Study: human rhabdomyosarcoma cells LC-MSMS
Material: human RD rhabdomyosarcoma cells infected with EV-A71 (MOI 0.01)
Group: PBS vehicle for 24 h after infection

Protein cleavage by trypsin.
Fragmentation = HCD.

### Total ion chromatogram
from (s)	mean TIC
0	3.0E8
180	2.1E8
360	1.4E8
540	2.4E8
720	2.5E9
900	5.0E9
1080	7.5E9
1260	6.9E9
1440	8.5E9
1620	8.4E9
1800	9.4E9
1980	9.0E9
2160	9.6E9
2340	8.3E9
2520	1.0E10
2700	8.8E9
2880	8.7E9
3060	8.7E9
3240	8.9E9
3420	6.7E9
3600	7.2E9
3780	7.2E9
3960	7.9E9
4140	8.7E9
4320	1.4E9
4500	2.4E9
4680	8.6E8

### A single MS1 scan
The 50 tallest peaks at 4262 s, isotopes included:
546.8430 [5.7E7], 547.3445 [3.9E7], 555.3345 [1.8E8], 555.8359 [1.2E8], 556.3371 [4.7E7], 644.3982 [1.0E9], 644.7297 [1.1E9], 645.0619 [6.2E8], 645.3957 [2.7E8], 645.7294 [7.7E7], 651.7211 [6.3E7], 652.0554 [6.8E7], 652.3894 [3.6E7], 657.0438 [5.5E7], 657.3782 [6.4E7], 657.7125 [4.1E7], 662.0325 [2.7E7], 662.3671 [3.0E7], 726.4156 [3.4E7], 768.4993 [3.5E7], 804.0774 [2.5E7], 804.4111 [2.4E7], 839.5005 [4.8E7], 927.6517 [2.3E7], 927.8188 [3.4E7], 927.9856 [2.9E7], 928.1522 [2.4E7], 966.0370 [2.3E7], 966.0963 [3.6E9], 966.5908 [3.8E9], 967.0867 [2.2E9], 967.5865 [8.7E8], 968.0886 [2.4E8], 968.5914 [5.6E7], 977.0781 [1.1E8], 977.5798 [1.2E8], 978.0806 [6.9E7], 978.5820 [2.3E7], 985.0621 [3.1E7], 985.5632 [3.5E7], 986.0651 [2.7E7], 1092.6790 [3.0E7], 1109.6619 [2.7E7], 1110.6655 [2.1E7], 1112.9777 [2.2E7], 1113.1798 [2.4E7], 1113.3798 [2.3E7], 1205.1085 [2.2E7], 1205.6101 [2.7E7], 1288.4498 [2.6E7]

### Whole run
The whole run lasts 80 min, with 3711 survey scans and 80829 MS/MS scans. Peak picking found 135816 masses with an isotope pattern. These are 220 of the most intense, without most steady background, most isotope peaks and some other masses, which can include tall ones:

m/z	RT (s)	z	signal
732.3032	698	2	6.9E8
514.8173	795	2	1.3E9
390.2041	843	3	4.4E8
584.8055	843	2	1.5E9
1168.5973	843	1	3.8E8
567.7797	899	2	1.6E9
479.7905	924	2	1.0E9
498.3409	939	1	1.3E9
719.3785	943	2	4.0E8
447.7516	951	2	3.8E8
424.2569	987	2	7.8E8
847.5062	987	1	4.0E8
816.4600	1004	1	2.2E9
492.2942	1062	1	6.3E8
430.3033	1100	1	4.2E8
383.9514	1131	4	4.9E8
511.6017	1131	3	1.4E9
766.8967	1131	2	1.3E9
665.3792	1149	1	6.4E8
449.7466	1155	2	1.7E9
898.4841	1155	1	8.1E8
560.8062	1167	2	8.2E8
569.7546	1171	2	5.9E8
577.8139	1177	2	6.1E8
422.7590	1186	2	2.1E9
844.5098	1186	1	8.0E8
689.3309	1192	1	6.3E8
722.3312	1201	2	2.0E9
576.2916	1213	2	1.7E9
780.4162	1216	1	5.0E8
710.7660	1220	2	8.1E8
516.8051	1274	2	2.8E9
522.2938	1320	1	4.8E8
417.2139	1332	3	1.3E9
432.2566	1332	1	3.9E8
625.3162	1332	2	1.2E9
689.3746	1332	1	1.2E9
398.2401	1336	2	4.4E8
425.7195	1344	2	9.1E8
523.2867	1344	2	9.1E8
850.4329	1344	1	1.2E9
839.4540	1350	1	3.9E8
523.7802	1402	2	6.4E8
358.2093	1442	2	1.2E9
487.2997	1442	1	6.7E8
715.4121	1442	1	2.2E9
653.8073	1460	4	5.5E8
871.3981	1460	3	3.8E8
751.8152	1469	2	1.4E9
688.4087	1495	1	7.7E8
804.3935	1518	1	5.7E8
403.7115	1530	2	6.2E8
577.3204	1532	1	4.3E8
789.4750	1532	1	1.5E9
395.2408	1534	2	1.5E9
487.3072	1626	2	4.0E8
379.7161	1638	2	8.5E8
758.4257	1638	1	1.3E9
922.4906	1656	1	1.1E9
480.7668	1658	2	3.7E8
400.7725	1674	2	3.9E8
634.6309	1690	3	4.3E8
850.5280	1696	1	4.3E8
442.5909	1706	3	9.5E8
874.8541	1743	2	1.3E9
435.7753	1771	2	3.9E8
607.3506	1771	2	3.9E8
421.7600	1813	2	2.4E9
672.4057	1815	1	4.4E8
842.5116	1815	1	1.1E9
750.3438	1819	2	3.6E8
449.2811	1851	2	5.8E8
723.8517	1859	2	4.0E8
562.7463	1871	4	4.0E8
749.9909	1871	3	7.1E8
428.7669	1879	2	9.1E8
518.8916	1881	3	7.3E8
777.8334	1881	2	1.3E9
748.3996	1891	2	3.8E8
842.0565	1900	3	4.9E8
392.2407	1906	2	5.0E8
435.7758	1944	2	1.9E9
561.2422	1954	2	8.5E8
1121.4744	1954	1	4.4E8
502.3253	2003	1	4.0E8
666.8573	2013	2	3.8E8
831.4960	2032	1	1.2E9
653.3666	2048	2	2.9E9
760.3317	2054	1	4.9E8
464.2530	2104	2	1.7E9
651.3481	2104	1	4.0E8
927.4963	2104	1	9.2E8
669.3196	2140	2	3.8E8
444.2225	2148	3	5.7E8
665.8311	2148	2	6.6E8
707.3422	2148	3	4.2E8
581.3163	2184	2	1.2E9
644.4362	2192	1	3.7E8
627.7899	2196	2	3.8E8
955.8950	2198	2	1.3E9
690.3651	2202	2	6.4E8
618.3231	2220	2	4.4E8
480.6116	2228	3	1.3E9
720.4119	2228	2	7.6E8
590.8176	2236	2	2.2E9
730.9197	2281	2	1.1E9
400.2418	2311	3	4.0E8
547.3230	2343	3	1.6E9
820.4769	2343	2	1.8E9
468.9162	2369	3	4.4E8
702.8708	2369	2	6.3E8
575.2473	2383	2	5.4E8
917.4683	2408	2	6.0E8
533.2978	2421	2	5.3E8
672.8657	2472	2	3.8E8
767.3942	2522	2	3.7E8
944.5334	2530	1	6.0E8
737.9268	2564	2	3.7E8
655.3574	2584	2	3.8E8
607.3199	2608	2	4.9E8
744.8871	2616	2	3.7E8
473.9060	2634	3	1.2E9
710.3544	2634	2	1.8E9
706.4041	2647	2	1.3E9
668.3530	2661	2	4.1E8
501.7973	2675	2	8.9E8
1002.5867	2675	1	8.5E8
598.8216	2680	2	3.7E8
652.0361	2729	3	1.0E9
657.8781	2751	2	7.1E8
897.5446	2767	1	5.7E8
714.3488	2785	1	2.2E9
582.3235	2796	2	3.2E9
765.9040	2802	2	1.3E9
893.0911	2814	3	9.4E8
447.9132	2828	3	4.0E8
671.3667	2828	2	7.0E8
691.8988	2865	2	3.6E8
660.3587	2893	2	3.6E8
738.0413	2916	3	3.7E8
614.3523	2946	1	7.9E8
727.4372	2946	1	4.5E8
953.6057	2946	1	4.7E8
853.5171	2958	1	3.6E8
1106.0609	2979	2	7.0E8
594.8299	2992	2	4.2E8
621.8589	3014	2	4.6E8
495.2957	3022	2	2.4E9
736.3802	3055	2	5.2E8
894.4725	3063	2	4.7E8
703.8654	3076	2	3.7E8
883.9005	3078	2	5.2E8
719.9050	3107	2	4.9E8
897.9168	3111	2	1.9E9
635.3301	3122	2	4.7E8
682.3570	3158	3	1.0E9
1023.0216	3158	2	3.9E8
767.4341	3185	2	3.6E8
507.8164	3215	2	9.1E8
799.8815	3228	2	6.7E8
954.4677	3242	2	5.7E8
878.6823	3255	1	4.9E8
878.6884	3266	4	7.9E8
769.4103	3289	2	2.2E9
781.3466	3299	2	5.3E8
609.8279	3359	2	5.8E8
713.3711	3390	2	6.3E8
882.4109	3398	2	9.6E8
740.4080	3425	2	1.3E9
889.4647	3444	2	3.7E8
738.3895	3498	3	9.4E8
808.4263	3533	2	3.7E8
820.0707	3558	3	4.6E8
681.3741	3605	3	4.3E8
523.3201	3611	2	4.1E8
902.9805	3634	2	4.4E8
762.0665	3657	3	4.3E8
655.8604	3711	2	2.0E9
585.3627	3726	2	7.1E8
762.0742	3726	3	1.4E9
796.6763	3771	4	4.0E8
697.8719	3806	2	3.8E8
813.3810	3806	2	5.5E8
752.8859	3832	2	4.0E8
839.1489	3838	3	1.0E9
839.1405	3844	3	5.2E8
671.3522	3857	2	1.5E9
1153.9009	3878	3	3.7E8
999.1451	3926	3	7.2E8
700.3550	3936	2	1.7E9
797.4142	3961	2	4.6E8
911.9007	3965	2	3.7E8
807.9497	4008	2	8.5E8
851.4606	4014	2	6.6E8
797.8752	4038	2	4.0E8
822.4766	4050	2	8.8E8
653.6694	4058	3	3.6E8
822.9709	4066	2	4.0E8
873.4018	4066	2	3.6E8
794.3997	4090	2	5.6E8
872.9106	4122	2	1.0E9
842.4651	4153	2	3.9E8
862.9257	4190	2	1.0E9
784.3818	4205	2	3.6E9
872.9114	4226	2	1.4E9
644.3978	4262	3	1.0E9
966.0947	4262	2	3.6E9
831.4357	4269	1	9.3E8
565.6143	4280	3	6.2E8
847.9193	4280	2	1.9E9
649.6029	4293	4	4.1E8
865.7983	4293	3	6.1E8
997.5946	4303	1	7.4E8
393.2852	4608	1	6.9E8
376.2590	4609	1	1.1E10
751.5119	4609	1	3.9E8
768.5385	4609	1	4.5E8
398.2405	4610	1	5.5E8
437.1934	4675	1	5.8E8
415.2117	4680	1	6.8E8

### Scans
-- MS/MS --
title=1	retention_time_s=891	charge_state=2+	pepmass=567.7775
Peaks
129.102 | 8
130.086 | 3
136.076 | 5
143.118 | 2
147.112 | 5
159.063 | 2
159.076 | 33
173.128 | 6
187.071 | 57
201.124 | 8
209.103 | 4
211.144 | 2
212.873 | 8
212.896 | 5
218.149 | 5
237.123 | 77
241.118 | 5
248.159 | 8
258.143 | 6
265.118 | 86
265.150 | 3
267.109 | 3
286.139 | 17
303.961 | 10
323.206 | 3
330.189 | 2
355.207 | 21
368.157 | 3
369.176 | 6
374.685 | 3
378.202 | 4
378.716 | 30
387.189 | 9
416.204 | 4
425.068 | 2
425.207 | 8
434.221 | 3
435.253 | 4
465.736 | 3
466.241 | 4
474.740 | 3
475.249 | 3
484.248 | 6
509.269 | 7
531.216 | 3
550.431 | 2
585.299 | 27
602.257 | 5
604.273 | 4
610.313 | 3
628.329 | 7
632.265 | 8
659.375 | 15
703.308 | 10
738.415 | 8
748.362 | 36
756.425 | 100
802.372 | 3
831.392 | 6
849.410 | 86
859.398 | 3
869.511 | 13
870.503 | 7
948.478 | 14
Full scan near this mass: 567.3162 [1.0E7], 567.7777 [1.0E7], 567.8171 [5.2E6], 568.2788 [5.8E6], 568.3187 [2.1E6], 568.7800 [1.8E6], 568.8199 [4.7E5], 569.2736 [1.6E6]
ID: DAVTYTEHAK 0.99
Protein: Histone H4 (H4C1, P62805)
Fragment annotation: {"y1-H2O": 129.102, "y1-NH3": 130.086, "imm. Y": 136.076, "y1": 147.112, "a2": 159.076, "b2": 187.071, "y2-NH3": 201.124, "internal-HA": 209.103, "y2": 218.149, "a3": 258.143, "internal-EH": 267.109, "b3": 286.139, "y3": 355.207, "internal-TEH": 368.157, "b4-H2O": 369.176, "y6++": 374.685, "b4": 387.189, "y7-H2O++": 416.204, "y7++": 425.207, "y8-H2O++": 465.736, "y4-H2O": 466.241, "y8++": 474.740, "y4": 484.248, "internal-YTEH": 531.216, "y5": 585.299, "y6": 748.362, "y7-H2O": 831.392, "y7": 849.410, "y8": 948.478}
Probably mixed in: TYIPPKGETK (2+, m/z 567.32): y2 248.159, b2 265.118, b3 378.202, y4 434.221, y6 659.375, y7 756.425, y8 869.511

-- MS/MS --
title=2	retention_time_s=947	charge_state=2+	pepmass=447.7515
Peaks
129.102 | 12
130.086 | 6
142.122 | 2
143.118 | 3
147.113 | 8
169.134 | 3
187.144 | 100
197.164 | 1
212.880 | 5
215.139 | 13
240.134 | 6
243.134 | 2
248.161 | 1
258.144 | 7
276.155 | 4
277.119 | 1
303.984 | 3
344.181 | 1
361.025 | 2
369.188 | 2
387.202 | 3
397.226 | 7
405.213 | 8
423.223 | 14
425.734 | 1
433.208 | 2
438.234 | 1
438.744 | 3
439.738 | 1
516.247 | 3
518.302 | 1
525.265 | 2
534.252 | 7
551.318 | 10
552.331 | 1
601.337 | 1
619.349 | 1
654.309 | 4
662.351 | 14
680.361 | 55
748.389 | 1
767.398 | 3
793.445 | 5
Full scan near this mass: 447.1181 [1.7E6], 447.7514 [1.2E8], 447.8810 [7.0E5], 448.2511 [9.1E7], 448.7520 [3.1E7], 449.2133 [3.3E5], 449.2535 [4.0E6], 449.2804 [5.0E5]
ID: TIEKFEK 0.99
Protein: Elongation factor 1-alpha 1 (EEF1A1, P68104) (or a close relative)
Fragment annotation: {"y1-H2O": 129.102, "y1-NH3": 130.086, "y1": 147.113, "a2": 187.144, "b2": 215.139, "internal-IE": 243.134, "y2-H2O": 258.144, "y2": 276.155, "internal-FE": 277.119, "b3": 344.181, "y6++": 397.226, "y3-H2O": 405.213, "y3": 423.223, "precursor-H2O++": 438.744, "internal-EKFE": 534.252, "y4": 551.318, "b5-H2O": 601.337, "b5": 619.349, "y5-H2O": 662.351, "y5": 680.361, "b6": 748.389, "y6": 793.445}
Probably mixed in: KIESFGSK (2+, m/z 448.25): y4 438.234, y5 525.265, y6 654.309, y7 767.398

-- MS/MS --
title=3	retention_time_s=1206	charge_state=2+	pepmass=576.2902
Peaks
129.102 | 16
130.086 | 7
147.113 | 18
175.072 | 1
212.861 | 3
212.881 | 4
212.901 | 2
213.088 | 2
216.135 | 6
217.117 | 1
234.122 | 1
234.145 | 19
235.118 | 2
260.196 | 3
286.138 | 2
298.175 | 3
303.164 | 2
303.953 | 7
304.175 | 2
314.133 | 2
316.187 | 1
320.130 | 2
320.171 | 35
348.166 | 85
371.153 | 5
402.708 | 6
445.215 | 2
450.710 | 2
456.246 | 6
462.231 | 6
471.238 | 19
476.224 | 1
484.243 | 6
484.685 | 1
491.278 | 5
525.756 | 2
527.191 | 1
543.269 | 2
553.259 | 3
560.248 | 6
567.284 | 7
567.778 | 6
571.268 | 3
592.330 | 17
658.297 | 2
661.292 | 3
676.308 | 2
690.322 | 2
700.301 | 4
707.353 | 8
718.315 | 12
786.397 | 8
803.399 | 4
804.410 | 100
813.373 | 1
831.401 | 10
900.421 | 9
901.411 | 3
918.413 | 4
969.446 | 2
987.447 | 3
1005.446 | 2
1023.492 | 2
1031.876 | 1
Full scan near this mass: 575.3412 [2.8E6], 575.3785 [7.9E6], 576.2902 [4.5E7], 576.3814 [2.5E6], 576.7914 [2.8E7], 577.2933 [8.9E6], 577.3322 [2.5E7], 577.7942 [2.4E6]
ID: (-17.03)-QVHPDTGISSK 0.99
Protein: Histone H2B type 1-D (H2BC5, P58876) (or a close relative)
Fragment annotation: {"y1-H2O": 129.102, "y1-NH3": 130.086, "y1": 147.113, "internal-SS": 175.072, "internal-PD": 213.088, "y2-H2O": 216.135, "y2-NH3": 217.117, "y2": 234.145, "internal-HP": 235.118, "y3-H2O": 303.164, "internal-PDT": 314.133, "a3": 320.171, "b3": 348.166, "internal-PDTG": 371.153, "y8++": 402.708, "b4": 445.215, "b9-H2O++": 450.710, "y9-H2O++": 462.231, "y9++": 471.238, "internal-PDTGI": 484.243, "y5": 491.278, "b5": 560.248, "precursor-H2O++": 567.284, "precursor-NH3++": 567.778, "internal-PDTGIS": 571.268, "y6": 592.330, "b6": 661.292, "y7-NH3": 690.322, "b7-H2O": 700.301, "y7": 707.353, "b7": 718.315, "y8-H2O": 786.397, "a8": 803.399, "y8": 804.410, "b8": 831.401, "b9-H2O": 900.421, "b9-NH3": 901.411, "b10-H2O": 987.447}

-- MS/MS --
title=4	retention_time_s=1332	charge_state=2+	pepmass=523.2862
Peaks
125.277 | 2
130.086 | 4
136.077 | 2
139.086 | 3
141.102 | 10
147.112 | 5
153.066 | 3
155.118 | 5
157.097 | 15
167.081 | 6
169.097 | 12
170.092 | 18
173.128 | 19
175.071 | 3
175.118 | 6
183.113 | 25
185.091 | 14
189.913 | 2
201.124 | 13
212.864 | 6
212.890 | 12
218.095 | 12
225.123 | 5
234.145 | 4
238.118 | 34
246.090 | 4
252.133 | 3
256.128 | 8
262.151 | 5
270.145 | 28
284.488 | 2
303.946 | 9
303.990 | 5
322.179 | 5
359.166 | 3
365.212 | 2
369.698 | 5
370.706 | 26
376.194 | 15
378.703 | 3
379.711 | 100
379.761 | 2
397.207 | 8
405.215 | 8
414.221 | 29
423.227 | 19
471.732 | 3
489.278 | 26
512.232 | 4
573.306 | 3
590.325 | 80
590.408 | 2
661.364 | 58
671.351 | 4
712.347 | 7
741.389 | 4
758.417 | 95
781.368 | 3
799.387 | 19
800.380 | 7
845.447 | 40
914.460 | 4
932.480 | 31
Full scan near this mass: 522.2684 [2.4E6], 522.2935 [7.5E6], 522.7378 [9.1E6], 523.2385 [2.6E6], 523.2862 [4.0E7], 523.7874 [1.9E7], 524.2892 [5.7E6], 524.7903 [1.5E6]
ID: LSSPATLNSR 0.99
Protein: Trypsin (P00761, Sus scrofa), a common contaminant
Fragment annotation: {"internal-PA-CO": 141.102, "internal-SP-CO": 157.097, "internal-SP-H2O": 167.081, "internal-PA": 169.097, "a2": 173.128, "internal-SS": 175.071, "y1": 175.118, "b2-H2O": 183.113, "internal-SP": 185.091, "b2": 201.124, "internal-SPA-H2O": 238.118, "internal-SPA": 256.128, "y2": 262.151, "b3-H2O": 270.145, "y6-H2O++": 322.179, "y3-NH3": 359.166, "y7-H2O++": 370.706, "y3": 376.194, "y7++": 379.711, "y8-H2O++": 414.221, "y8++": 423.227, "y4": 489.278, "y5": 590.325, "y6": 661.364, "y7-NH3": 741.389, "y7": 758.417, "y8": 845.447, "y9-H2O": 914.460, "y9": 932.480}

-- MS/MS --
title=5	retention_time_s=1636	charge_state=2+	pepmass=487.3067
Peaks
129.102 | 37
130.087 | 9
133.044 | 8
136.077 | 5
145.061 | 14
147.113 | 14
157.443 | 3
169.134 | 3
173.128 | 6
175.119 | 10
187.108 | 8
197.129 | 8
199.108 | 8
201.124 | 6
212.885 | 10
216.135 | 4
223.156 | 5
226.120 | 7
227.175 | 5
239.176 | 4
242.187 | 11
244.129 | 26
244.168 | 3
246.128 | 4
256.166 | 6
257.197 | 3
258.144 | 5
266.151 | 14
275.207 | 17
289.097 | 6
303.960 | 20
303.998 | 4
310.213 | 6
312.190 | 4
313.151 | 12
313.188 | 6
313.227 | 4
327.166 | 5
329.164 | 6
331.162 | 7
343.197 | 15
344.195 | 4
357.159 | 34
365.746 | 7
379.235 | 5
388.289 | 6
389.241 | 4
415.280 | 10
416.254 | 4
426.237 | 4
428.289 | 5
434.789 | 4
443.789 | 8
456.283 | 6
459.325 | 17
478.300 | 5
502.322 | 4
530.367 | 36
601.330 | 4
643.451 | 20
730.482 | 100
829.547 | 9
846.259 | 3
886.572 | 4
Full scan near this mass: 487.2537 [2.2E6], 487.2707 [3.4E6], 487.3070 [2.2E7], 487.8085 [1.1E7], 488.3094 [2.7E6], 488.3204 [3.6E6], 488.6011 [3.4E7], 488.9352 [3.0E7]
ID: SGVSLAALKK 0.99
Protein: Histone H1.2 (H1-2, P16403) (or a close relative)
Fragment annotation: {"y1-H2O": 129.102, "y1-NH3": 130.087, "b2": 145.061, "y1": 147.113, "internal-SL-CO": 173.128, "internal-VS": 187.108, "internal-SL": 201.124, "a3": 216.135, "b3-H2O": 226.120, "internal-LK": 242.187, "b3": 244.129, "internal-LAA": 256.166, "y2-H2O": 257.197, "y2": 275.207, "b4-H2O": 313.151, "b4": 331.162, "internal-SLAA": 343.197, "y7++": 365.746, "y3": 388.289, "y8++": 415.280, "b5-H2O": 426.237, "y9-H2O++": 434.789, "y9++": 443.789, "y4": 459.325, "precursor-H2O++": 478.300, "y5": 530.367, "y6": 643.451, "y7": 730.482, "y8": 829.547, "y9": 886.572}

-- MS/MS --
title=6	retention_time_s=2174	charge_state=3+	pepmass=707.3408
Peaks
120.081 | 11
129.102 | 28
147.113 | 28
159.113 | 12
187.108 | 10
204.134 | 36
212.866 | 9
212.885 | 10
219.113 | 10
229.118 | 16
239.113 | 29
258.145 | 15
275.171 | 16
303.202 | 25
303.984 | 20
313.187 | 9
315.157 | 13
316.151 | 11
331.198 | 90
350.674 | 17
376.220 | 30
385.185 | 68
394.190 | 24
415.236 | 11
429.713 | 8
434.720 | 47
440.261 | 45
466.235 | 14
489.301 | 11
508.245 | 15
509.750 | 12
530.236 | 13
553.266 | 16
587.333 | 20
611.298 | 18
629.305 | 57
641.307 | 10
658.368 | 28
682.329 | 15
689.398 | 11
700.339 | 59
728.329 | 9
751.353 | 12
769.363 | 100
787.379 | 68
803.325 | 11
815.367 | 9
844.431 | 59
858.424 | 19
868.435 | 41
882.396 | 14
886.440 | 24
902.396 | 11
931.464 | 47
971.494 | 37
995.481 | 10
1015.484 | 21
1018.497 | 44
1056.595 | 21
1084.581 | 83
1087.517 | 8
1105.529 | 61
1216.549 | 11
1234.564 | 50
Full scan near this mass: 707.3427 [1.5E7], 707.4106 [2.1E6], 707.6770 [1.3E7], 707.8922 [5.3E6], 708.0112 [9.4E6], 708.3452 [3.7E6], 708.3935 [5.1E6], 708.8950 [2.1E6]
ID: HTFSGVASVESSSGEAFHVGK 0.99
Protein: Alpha-2-HS-glycoprotein (AHSG, P12763, Bos taurus), a common contaminant
Fragment annotation: {"imm. F": 120.081, "y1-H2O": 129.102, "y1": 147.113, "y2-NH3": 187.108, "y2": 204.134, "internal-AF": 219.113, "internal-VE": 229.118, "b2": 239.113, "internal-VAS": 258.145, "y3": 303.202, "b6++": 315.157, "internal-SVE": 316.151, "b7++": 350.674, "b8-H2O++": 385.185, "b8++": 394.190, "b9-H2O++": 434.720, "y4": 440.261, "y9++": 466.235, "b10++": 508.245, "y10++": 509.750, "b5": 530.236, "y11++": 553.266, "y5": 587.333, "b6-H2O": 611.298, "b6": 629.305, "y6": 658.368, "b7-H2O": 682.329, "b7": 700.339, "b8-H2O": 769.363, "b8": 787.379, "y8": 844.431, "b9-H2O": 868.435, "b9": 886.440, "y9": 931.464, "b10": 1015.484, "y10": 1018.497, "y11-H2O": 1087.517, "y11": 1105.529, "y12-H2O": 1216.549, "y12": 1234.564}

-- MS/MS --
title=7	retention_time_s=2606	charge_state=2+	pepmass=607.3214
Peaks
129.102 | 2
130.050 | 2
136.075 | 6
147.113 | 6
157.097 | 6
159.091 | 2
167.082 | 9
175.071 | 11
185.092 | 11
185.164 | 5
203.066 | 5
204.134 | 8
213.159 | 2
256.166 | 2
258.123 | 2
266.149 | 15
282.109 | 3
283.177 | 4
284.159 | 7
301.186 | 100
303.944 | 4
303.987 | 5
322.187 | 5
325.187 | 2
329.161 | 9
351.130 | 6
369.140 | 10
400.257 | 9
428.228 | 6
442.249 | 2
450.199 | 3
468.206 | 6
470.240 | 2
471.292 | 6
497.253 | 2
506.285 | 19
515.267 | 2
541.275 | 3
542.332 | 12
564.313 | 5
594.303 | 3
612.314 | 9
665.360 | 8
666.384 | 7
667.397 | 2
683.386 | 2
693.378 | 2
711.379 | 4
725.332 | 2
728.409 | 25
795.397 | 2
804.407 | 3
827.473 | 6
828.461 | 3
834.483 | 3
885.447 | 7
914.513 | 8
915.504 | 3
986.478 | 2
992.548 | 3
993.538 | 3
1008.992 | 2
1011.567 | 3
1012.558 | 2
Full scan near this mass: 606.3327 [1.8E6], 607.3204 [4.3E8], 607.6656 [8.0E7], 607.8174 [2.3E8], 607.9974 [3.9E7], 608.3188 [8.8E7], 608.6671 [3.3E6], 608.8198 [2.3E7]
ID: DSPSVWAAVPGK 0.90
Protein: Profilin-1 (PFN1, P07737)
Fragment annotation: {"y1-H2O": 129.102, "y1": 147.113, "internal-SP-CO": 157.097, "imm. W": 159.091, "internal-SP-H2O": 167.082, "a2": 175.071, "internal-SP": 185.092, "b2": 203.066, "y2": 204.134, "internal-WA": 258.123, "b3-H2O": 282.109, "y3-H2O": 283.177, "y3-NH3": 284.159, "y3": 301.186, "internal-AVPG": 325.187, "internal-WAA": 329.161, "b4-H2O": 369.140, "y4": 400.257, "internal-VWAA": 428.228, "b5-H2O": 468.206, "internal-PSVW": 470.240, "y5": 471.292, "y10++": 506.285, "internal-PSVWA": 541.275, "y6": 542.332, "internal-PSVWAA": 612.314, "y7-NH3": 711.379, "b7-H2O": 725.332, "y7": 728.409, "y8": 827.473, "y9": 914.513, "y10-H2O": 993.538, "y10": 1011.567}

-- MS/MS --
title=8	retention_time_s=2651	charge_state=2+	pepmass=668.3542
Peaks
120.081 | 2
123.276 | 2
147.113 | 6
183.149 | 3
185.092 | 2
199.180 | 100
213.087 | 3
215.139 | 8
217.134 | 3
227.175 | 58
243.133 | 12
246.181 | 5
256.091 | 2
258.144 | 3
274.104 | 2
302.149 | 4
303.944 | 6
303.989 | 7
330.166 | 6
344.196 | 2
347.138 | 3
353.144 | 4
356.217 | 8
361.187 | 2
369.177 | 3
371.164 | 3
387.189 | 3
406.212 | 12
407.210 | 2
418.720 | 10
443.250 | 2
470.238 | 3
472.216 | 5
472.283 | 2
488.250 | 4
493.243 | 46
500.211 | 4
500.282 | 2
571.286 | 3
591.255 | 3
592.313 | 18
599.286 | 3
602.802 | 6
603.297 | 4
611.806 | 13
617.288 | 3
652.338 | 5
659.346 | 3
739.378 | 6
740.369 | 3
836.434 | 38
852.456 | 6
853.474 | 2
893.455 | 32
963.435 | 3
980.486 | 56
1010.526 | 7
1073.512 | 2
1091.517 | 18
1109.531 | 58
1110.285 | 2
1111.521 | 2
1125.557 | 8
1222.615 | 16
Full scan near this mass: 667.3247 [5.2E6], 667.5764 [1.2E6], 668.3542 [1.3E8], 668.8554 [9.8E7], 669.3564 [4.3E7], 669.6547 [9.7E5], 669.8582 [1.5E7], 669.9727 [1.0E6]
ID: ILESGPFVSC(+57.02)VK 0.99
Protein: Serotransferrin (TF, Q29443, Bos taurus), a common contaminant
Fragment annotation: {"imm. F": 120.081, "y1": 147.113, "a2": 199.180, "internal-LE-CO": 215.139, "b2": 227.175, "internal-LE": 243.133, "y2": 246.181, "internal-ESG-H2O": 256.091, "internal-ESG": 274.104, "internal-GPF": 302.149, "internal-LES": 330.166, "internal-PFV": 344.196, "internal-VSC(+57.02)": 347.138, "b3": 356.217, "y6-H2O++": 361.187, "internal-LESG": 387.189, "y3": 406.212, "y7++": 418.720, "b4": 443.250, "y4": 493.243, "internal-PFVSC(+57.02)": 591.255, "y5": 592.313, "y11-H2O++": 602.802, "y11-NH3++": 603.297, "y11++": 611.806, "precursor-H2O++": 659.346, "y6": 739.378, "y7": 836.434, "y8": 893.455, "y9": 980.486, "y10-H2O": 1091.517, "y10": 1109.531, "y11": 1222.615}

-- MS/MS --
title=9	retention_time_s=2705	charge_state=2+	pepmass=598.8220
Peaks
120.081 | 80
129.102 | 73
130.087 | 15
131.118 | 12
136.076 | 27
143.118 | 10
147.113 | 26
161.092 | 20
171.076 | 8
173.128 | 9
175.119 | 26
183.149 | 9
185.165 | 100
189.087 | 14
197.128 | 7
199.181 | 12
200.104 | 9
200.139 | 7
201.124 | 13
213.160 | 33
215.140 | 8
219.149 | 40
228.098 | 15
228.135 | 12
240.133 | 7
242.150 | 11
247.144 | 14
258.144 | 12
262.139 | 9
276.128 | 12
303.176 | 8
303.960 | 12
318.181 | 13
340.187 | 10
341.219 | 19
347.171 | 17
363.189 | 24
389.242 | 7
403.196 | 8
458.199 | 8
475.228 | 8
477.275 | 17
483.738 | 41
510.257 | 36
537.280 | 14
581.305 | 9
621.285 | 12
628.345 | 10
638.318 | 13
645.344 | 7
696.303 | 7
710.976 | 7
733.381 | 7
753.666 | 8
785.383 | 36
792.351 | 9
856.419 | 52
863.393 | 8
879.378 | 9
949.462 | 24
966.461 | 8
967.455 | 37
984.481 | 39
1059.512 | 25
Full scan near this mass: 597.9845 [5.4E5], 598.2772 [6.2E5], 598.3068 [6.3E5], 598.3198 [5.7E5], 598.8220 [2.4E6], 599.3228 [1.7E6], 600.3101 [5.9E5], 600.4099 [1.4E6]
ID: LVQAFQFTDK 0.99
Protein: Peroxiredoxin-1 (PRDX1, Q06830)
Fragment annotation: {"imm. F": 120.081, "y1-H2O": 129.102, "y1-NH3": 130.087, "y1": 147.113, "a2": 185.165, "internal-QA": 200.104, "internal-VQ-CO": 200.139, "b2": 213.160, "internal-VQ": 228.135, "y2": 262.139, "b3": 341.219, "internal-QAF": 347.171, "y3": 363.189, "internal-QAFQ": 475.228, "y8-H2O++": 483.738, "y4": 510.257, "y5-NH3": 621.285, "y5": 638.318, "y6": 785.383, "y7": 856.419, "y8-H2O": 966.461, "y8-NH3": 967.455, "y8": 984.481}

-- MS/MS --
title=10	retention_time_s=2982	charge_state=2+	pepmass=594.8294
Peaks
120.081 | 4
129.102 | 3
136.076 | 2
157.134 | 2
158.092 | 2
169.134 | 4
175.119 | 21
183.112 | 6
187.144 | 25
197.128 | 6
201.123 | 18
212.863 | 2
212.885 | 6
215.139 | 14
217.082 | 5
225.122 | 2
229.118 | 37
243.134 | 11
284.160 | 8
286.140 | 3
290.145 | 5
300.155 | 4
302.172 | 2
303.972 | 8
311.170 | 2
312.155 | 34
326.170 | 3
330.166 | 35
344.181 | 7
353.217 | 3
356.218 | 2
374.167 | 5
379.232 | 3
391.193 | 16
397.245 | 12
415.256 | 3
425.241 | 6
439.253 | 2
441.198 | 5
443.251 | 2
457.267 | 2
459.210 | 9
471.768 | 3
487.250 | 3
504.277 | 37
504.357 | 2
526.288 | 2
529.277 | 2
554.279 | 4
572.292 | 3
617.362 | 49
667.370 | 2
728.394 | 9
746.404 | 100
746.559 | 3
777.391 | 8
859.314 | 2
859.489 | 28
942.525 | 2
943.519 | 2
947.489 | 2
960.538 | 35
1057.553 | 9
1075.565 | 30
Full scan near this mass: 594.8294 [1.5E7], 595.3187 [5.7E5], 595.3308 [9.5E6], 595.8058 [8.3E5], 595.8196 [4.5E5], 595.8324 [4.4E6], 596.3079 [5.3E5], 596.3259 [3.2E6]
ID: IDTIEIITDR 0.99
Protein: Heterogeneous nuclear ribonucleoproteins A2/B1 (HNRNPA2B1, P22626)
Fragment annotation: {"y1-NH3": 158.092, "y1": 175.119, "internal-TI-CO": 187.144, "internal-TI-H2O": 197.128, "a2": 201.123, "internal-TI": 215.139, "internal-DT": 217.082, "internal-IE-H2O": 225.122, "b2": 229.118, "internal-IE": 243.134, "y2": 290.145, "a3": 302.172, "b3-H2O": 312.155, "internal-TIE-H2O": 326.170, "b3": 330.166, "internal-TIE": 344.181, "internal-IEI": 356.218, "y3-NH3": 374.167, "y3": 391.193, "a4": 415.256, "b4-H2O": 425.241, "b4": 443.251, "internal-TIEI": 457.267, "internal-DTIE": 459.210, "y8-H2O++": 471.768, "y4-NH3": 487.250, "y4": 504.277, "y9-H2O++": 529.277, "b5-H2O": 554.279, "b5": 572.292, "y5": 617.362, "b6-H2O": 667.370, "y6-H2O": 728.394, "y6": 746.404, "y7": 859.489, "y8-H2O": 942.525, "y8": 960.538, "y9-H2O": 1057.553, "y9": 1075.565}

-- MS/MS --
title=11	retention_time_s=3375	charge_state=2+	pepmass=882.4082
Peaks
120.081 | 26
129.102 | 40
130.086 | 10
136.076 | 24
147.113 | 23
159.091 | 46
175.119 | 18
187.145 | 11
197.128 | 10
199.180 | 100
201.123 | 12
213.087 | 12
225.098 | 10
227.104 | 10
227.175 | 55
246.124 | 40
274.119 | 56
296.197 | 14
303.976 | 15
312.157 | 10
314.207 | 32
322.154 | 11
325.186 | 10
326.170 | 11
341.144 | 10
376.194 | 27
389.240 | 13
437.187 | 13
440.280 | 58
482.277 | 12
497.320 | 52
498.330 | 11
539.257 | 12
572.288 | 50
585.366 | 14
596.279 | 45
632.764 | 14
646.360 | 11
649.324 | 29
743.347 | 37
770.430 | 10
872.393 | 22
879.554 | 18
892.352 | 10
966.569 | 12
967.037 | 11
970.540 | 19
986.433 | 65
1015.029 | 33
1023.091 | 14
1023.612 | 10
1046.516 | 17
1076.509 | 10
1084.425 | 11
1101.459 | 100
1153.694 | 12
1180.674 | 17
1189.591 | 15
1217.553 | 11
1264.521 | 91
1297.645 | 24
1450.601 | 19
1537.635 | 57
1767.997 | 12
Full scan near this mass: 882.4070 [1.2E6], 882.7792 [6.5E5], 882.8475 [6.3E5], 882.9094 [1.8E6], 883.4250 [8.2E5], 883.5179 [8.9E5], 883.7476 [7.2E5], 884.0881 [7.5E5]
ID: LISWYDNEFGYSNR 0.99
Protein: Glyceraldehyde-3-phosphate dehydrogenase (GAPDH, P04406)
Fragment annotation: {"imm. F": 120.081, "imm. Y": 136.076, "imm. W": 159.091, "y1": 175.119, "a2": 199.180, "internal-IS": 201.123, "b2": 227.175, "internal-SW-CO": 246.124, "internal-SW": 274.119, "b3-H2O": 296.197, "b3": 314.207, "y3": 376.194, "b4-H2O": 482.277, "y4": 539.257, "y5": 596.279, "y10++": 632.764, "y6": 743.347, "y7": 872.393, "y8": 986.433, "y9-NH3": 1084.425, "y9": 1101.459, "y10": 1264.521, "y11": 1450.601, "y12": 1537.635}

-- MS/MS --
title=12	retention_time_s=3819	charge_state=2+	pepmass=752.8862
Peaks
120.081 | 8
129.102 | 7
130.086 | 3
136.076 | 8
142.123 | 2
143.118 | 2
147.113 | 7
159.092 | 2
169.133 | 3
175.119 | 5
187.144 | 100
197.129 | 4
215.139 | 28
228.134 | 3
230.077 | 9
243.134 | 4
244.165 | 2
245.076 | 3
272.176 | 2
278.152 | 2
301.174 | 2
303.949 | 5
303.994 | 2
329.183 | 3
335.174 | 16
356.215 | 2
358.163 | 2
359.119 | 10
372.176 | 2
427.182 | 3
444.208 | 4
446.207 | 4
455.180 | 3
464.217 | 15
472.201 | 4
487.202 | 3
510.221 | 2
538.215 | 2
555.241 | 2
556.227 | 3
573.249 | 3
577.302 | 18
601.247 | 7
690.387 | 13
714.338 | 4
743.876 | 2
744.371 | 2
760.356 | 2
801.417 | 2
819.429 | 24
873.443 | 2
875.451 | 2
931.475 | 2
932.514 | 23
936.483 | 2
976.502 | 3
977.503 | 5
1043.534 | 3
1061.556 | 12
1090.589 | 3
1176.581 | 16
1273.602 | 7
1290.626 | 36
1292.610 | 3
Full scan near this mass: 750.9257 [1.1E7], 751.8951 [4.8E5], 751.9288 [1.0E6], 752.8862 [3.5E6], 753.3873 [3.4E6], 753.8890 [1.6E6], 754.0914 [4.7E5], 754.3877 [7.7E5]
ID: TLNDELEIIEGMK 0.99
Protein: 60 kDa heat shock protein, mitochondrial (HSPD1, P10809)
Fragment annotation: {"y1-H2O": 129.102, "y1-NH3": 130.086, "y1": 147.113, "a2": 187.144, "b2-H2O": 197.129, "b2": 215.139, "internal-LN": 228.134, "internal-ND": 230.077, "internal-EL": 243.134, "internal-DE": 245.076, "y2": 278.152, "b3": 329.183, "y3": 335.174, "internal-LEI": 356.215, "internal-DEL": 358.163, "internal-NDE": 359.119, "internal-ELE": 372.176, "b4-NH3": 427.182, "b4": 444.208, "y4-H2O": 446.207, "y4": 464.217, "internal-LNDE": 472.201, "internal-DELE": 487.202, "b5-H2O": 555.241, "b5-NH3": 556.227, "b5": 573.249, "y5": 577.302, "y6": 690.387, "precursor-H2O++": 743.876, "precursor-NH3++": 744.371, "y7-H2O": 801.417, "y7": 819.429, "y8": 932.514, "y9": 1061.556, "y10": 1176.581, "y11-NH3": 1273.602, "y11": 1290.626}

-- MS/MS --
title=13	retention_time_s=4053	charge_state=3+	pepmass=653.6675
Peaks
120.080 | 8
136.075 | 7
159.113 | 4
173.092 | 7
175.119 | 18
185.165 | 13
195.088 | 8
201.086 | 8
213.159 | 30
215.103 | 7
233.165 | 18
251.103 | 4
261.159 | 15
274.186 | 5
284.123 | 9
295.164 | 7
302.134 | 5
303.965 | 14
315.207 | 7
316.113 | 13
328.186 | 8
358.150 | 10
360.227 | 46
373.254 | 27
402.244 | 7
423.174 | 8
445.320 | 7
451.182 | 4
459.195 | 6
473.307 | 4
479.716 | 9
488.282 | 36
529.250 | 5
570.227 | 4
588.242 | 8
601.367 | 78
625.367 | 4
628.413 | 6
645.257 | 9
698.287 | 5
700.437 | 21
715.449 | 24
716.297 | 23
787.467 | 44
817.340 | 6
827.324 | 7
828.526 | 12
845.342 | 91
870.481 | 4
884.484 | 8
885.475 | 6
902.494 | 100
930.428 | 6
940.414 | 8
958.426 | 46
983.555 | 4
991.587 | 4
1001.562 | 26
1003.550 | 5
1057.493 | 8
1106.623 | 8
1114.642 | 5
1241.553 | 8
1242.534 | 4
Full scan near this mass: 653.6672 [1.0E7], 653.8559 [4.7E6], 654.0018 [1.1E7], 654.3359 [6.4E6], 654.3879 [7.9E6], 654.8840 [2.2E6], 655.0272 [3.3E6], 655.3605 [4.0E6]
ID: GHYTEGAELVDSVLDVVR 0.99
Protein: Tubulin beta chain (TUBB, P07437) (or a close relative)
Fragment annotation: {"imm. Y": 136.075, "internal-AE-CO": 173.092, "y1": 175.119, "internal-LV-CO": 185.165, "b2": 195.088, "internal-AE": 201.086, "internal-LV": 213.159, "internal-VD": 215.103, "y2": 274.186, "internal-VDS-H2O": 284.123, "internal-VDS": 302.134, "internal-LVD": 328.186, "b3": 358.150, "y3": 373.254, "b8++": 423.174, "internal-YTEG": 451.182, "b4": 459.195, "b9++": 479.716, "y4": 488.282, "b10++": 529.250, "b5-H2O": 570.227, "b5": 588.242, "y5": 601.367, "b6": 645.257, "b7-H2O": 698.287, "y6": 700.437, "b7": 716.297, "y7": 787.467, "b8-H2O": 827.324, "b8": 845.342, "y8-H2O": 884.484, "y8": 902.494, "a9": 930.428, "b9-H2O": 940.414, "b9": 958.426, "y9-H2O": 983.555, "y9": 1001.562, "b10": 1057.493, "y10": 1114.642, "b12-H2O": 1241.553}

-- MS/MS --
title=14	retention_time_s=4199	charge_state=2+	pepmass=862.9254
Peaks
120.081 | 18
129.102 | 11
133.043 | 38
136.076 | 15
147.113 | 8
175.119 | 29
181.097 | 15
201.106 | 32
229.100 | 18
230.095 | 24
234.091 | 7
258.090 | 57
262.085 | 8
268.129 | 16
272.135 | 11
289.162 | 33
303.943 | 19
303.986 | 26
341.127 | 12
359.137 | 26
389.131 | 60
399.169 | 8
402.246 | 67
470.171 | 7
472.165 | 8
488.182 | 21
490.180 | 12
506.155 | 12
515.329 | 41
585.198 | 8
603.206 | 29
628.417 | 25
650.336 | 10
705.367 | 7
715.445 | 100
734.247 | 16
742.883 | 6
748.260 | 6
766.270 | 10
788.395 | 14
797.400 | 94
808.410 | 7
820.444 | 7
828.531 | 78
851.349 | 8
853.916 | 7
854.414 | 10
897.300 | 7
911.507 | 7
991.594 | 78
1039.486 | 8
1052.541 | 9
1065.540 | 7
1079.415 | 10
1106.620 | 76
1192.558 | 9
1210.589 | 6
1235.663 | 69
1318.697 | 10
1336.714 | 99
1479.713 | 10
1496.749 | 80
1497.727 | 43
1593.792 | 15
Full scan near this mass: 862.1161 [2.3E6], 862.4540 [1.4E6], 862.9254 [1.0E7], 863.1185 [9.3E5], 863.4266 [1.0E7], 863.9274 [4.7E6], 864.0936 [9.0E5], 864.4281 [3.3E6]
ID: MPC(+57.02)TEDYLSLILNR 0.99
Protein: Albumin (ALB, P02769, Bos taurus), a common contaminant
Fragment annotation: {"imm. C(cam)": 133.043, "imm. Y": 136.076, "y1": 175.119, "a2": 201.106, "b2": 229.100, "internal-PC(+57.02)-CO": 230.095, "internal-C(+57.02)T-CO": 234.091, "internal-PC(+57.02)": 258.090, "internal-C(+57.02)T": 262.085, "y2-NH3": 272.135, "y2": 289.162, "internal-PC(+57.02)T-H2O": 341.127, "internal-PC(+57.02)T": 359.137, "b3": 389.131, "y3": 402.246, "b4-H2O": 472.165, "internal-PC(+57.02)TE": 488.182, "b4": 490.180, "internal-C(+57.02)TED": 506.155, "y4": 515.329, "internal-PC(+57.02)TED": 603.206, "y5": 628.417, "y6": 715.445, "b6": 734.247, "internal-PC(+57.02)TEDY": 766.270, "y13-H2O++": 788.395, "y13++": 797.400, "y7": 828.531, "precursor-H2O++": 853.916, "precursor-NH3++": 854.414, "y8": 991.594, "b9-H2O": 1079.415, "y9": 1106.620, "y10": 1235.663, "y11-H2O": 1318.697, "y11": 1336.714, "y12-NH3": 1479.713, "y12": 1496.749, "y13": 1593.792}

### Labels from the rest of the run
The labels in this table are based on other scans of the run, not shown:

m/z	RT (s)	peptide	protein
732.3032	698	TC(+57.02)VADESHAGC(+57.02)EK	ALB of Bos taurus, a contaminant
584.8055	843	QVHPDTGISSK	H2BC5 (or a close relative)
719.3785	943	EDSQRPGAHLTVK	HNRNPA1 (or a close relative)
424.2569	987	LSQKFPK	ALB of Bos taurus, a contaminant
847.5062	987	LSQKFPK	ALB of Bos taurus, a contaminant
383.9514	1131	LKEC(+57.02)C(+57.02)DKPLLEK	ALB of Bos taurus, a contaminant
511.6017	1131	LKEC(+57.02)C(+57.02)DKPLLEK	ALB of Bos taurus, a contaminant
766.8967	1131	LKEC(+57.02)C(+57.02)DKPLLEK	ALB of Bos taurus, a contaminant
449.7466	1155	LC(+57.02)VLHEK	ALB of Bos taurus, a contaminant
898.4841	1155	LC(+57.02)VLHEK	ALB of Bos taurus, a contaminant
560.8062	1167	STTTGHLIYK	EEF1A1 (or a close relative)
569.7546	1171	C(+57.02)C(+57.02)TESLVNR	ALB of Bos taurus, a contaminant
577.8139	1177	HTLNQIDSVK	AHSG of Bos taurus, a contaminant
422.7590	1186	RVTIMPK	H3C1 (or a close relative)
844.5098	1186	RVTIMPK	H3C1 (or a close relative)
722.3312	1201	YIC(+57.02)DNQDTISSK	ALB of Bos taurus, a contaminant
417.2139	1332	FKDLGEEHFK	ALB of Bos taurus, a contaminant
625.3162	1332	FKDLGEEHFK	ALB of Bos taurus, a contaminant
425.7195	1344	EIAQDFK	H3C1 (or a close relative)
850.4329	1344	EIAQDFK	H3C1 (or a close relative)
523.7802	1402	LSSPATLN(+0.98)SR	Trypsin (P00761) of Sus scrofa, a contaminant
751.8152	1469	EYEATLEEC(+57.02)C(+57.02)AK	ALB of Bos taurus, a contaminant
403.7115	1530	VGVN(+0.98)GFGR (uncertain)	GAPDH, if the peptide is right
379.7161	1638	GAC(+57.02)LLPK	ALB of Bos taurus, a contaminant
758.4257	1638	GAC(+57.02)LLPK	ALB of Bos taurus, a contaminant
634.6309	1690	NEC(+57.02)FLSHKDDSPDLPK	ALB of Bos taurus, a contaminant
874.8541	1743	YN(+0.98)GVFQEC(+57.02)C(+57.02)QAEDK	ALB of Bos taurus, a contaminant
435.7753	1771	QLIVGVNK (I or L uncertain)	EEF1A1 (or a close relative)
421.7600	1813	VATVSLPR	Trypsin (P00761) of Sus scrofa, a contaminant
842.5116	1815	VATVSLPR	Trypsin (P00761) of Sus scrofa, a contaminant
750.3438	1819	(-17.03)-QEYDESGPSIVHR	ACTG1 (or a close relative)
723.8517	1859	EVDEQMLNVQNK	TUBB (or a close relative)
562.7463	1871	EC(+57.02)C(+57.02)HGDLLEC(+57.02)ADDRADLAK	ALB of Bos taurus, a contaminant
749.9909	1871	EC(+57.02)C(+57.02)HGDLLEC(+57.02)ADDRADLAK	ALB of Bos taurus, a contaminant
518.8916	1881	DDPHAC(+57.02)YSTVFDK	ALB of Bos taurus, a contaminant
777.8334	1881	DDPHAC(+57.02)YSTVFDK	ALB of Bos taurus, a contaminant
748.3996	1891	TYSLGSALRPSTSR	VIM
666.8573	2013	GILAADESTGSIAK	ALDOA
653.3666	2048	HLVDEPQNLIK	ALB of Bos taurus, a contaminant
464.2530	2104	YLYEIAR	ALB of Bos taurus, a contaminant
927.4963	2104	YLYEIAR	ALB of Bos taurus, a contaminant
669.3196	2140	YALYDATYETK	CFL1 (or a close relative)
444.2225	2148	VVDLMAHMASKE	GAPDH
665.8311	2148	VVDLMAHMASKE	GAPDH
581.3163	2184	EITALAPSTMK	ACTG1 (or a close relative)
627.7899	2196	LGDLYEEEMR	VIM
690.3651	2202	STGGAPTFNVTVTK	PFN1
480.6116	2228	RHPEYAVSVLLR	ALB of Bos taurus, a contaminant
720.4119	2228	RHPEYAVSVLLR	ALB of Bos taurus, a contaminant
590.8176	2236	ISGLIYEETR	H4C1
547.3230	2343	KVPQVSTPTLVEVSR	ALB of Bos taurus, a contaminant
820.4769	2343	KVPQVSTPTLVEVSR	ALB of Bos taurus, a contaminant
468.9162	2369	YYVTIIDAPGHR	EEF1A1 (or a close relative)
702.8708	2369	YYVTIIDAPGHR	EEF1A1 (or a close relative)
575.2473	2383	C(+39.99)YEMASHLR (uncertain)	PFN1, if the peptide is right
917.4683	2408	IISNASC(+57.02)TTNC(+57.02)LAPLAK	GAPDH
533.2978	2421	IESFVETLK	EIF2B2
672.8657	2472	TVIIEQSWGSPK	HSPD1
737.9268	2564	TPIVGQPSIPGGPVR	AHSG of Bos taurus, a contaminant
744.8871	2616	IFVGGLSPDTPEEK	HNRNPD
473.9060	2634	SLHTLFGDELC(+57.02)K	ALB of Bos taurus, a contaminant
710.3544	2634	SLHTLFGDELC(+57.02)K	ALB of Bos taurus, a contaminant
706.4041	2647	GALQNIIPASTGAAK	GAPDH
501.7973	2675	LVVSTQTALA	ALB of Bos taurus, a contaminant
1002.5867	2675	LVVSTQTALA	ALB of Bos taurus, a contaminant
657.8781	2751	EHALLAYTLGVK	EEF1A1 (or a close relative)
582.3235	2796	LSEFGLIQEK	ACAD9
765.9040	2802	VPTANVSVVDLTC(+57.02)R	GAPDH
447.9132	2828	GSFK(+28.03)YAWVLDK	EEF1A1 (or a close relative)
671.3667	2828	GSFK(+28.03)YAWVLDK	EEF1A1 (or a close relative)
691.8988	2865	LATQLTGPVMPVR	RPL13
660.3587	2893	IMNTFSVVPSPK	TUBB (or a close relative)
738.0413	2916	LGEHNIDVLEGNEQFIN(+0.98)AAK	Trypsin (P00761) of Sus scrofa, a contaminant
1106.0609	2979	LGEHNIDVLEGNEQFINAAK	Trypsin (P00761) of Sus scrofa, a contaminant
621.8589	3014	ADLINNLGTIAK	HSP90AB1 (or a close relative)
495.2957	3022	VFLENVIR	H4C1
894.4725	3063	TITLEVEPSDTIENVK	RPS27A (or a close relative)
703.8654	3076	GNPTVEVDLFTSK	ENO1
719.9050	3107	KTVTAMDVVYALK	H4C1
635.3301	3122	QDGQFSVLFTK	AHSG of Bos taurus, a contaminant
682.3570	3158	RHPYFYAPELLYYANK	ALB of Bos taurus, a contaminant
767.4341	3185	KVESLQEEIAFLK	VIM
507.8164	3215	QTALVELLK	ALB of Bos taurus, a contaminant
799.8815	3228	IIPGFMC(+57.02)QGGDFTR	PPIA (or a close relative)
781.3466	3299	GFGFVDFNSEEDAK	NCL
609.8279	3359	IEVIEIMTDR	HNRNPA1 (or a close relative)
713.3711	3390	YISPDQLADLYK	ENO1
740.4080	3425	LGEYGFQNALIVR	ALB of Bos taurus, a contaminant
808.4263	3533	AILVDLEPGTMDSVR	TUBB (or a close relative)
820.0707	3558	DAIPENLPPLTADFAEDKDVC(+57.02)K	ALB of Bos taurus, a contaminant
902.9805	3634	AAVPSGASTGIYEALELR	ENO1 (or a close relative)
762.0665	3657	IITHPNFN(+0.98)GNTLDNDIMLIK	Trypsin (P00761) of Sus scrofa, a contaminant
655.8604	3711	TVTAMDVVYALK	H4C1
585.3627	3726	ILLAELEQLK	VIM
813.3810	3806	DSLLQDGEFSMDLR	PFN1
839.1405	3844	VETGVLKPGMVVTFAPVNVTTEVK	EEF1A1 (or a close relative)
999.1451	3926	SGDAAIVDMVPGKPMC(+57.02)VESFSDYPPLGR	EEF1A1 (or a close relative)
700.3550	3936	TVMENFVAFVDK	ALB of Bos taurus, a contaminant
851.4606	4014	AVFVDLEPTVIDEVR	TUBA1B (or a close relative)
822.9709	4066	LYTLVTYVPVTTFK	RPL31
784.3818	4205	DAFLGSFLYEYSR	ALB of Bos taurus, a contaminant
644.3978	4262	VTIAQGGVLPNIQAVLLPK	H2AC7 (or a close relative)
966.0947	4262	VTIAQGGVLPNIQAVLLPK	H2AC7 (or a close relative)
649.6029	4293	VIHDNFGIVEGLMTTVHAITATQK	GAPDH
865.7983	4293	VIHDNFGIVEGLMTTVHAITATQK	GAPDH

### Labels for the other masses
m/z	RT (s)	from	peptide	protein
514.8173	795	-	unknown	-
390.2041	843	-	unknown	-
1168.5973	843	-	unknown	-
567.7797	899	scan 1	DAVTYTEHAK	H4C1
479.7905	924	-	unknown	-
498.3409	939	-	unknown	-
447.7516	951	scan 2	TIEKFEK	EEF1A1 (or a close relative)
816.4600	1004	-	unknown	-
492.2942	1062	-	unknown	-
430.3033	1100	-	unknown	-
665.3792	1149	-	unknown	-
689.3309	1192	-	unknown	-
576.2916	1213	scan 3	(-17.03)-QVHPDTGISSK	H2BC5 (or a close relative)
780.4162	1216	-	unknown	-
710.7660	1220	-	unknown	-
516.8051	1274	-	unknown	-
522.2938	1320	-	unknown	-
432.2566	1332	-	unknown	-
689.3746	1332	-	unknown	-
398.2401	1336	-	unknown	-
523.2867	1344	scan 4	LSSPATLNSR	Trypsin (P00761) of Sus scrofa, a contaminant
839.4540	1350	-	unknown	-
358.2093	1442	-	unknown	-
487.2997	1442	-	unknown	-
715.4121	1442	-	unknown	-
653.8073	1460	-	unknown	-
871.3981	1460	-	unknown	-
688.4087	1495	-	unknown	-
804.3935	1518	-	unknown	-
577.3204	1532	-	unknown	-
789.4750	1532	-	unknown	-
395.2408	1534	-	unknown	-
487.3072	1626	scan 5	SGVSLAALKK	H1-2 (or a close relative)
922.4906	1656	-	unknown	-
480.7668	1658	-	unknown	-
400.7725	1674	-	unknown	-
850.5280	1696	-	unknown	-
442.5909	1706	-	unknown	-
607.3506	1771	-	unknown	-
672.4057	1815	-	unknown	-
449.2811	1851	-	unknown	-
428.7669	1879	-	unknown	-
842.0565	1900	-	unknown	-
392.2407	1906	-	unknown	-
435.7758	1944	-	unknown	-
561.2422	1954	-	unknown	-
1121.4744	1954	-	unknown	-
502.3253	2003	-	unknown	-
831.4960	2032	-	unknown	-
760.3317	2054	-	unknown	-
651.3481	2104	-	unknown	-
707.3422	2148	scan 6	HTFSGVASVESSSGEAFHVGK	AHSG of Bos taurus, a contaminant
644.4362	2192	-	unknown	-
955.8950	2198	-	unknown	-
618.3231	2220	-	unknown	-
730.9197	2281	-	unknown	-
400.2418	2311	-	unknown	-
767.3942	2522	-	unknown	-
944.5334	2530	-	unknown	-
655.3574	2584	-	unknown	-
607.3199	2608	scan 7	DSPSVWAAVPGK	PFN1
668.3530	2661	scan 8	ILESGPFVSC(+57.02)VK	TF of Bos taurus, a contaminant
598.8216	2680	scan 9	LVQAFQFTDK	PRDX1
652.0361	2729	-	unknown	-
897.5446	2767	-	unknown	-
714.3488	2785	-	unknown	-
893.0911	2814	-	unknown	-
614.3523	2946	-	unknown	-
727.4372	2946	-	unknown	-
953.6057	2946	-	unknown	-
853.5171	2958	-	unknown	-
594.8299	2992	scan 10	IDTIEIITDR	HNRNPA2B1
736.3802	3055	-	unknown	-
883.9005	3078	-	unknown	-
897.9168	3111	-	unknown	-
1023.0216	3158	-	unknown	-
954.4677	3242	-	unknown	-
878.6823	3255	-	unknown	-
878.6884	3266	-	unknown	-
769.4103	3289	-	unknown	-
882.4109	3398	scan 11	LISWYDNEFGYSNR	GAPDH
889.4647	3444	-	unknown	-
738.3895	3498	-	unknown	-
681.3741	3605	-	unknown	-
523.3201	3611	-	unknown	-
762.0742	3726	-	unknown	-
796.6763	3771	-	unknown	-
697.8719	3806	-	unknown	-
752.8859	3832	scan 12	TLNDELEIIEGMK	HSPD1
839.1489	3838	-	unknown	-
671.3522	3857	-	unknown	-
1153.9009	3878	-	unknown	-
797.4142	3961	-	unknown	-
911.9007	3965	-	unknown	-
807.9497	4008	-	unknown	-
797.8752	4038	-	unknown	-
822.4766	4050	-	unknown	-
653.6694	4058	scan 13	GHYTEGAELVDSVLDVVR	TUBB (or a close relative)
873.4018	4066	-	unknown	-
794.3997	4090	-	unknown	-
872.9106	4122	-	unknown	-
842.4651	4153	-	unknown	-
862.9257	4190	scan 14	MPC(+57.02)TEDYLSLILNR	ALB of Bos taurus, a contaminant
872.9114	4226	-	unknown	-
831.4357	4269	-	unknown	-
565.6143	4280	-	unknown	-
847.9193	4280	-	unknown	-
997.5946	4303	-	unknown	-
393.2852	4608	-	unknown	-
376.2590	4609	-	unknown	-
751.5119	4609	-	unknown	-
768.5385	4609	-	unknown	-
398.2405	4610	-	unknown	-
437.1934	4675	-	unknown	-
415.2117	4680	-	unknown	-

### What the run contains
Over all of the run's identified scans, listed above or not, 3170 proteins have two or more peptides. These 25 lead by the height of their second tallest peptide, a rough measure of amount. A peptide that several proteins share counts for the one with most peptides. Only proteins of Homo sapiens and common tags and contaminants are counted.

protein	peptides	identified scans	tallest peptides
Albumin (ALB, P02769, Bos taurus), a common contaminant	165	549	3.6E9 2.9E9 2.0E9
Histone H2A type 1-D (H2AC7, P20671) (or a close relative)	20	79	3.6E9 2.8E9 2.5E9
Histone H2B type 1-D (H2BC5, P58876) (or a close relative)	14	70	3.1E9 2.3E9 1.7E9
Histone H4 (H4C1, P62805)	25	93	2.4E9 2.2E9 2.0E9
Histone H3.1 (H3C1, P68431) (or a close relative)	12	26	2.1E9 1.6E9 9.1E8
Glyceraldehyde-3-phosphate dehydrogenase (GAPDH, P04406)	64	228	1.3E9 1.3E9 9.6E8
Actin, cytoplasmic 2 (ACTG1, P63261)	54	154	1.2E9 1.0E9 6.7E8
Trypsin (P00761, Sus scrofa), a common contaminant	23	91	2.4E9 9.1E8 7.0E8
Elongation factor 1-alpha 1 (EEF1A1, P68104) (or a close relative)	67	175	1.3E9 8.3E8 8.2E8
Histone H1.2 (H1-2, P16403)	18	27	6.9E8 6.2E8 4.0E8
Tubulin alpha-1B chain (TUBA1B, P68363) (or a close relative)	44	108	6.6E8 5.5E8 3.3E8
Profilin-1 (PFN1, P07737)	24	57	6.4E8 5.5E8 5.4E8
Vimentin (VIM, P08670)	73	173	7.1E8 5.3E8 3.8E8
Alpha-2-HS-glycoprotein (AHSG, P12763, Bos taurus), a common contaminant	32	80	6.1E8 4.7E8 4.2E8
Heat shock protein HSP 90-beta (HSP90AB1, P08238)	78	157	7.8E8 4.6E8 3.2E8
Alpha-enolase (ENO1, P06733)	47	130	6.3E8 4.4E8 3.7E8
Heterogeneous nuclear ribonucleoprotein A1 (HNRNPA1, P09651)	58	112	5.8E8 4.0E8 3.3E8
60 kDa heat shock protein, mitochondrial (HSPD1, P10809)	62	174	4.0E8 3.8E8 2.4E8
Serotransferrin (TF, Q29443, Bos taurus), a common contaminant	98	205	4.1E8 3.7E8 2.5E8
Tubulin beta chain (TUBB, P07437)	46	139	4.0E8 3.7E8 3.6E8
Nucleolin (NCL, P19338)	58	123	5.3E8 3.6E8 3.4E8
Peptidyl-prolyl cis-trans isomerase A (PPIA, P62937)	20	58	6.7E8 3.5E8 3.0E8
Cofilin-1 (CFL1, P23528)	29	46	3.8E8 3.5E8 2.7E8
Heterogeneous nuclear ribonucleoproteins C1/C2 (HNRNPC, P07910)	26	74	3.5E8 3.4E8 3.3E8
14-3-3 protein epsilon (YWHAE, P62258)	25	55	3.6E8 3.4E8 2.4E8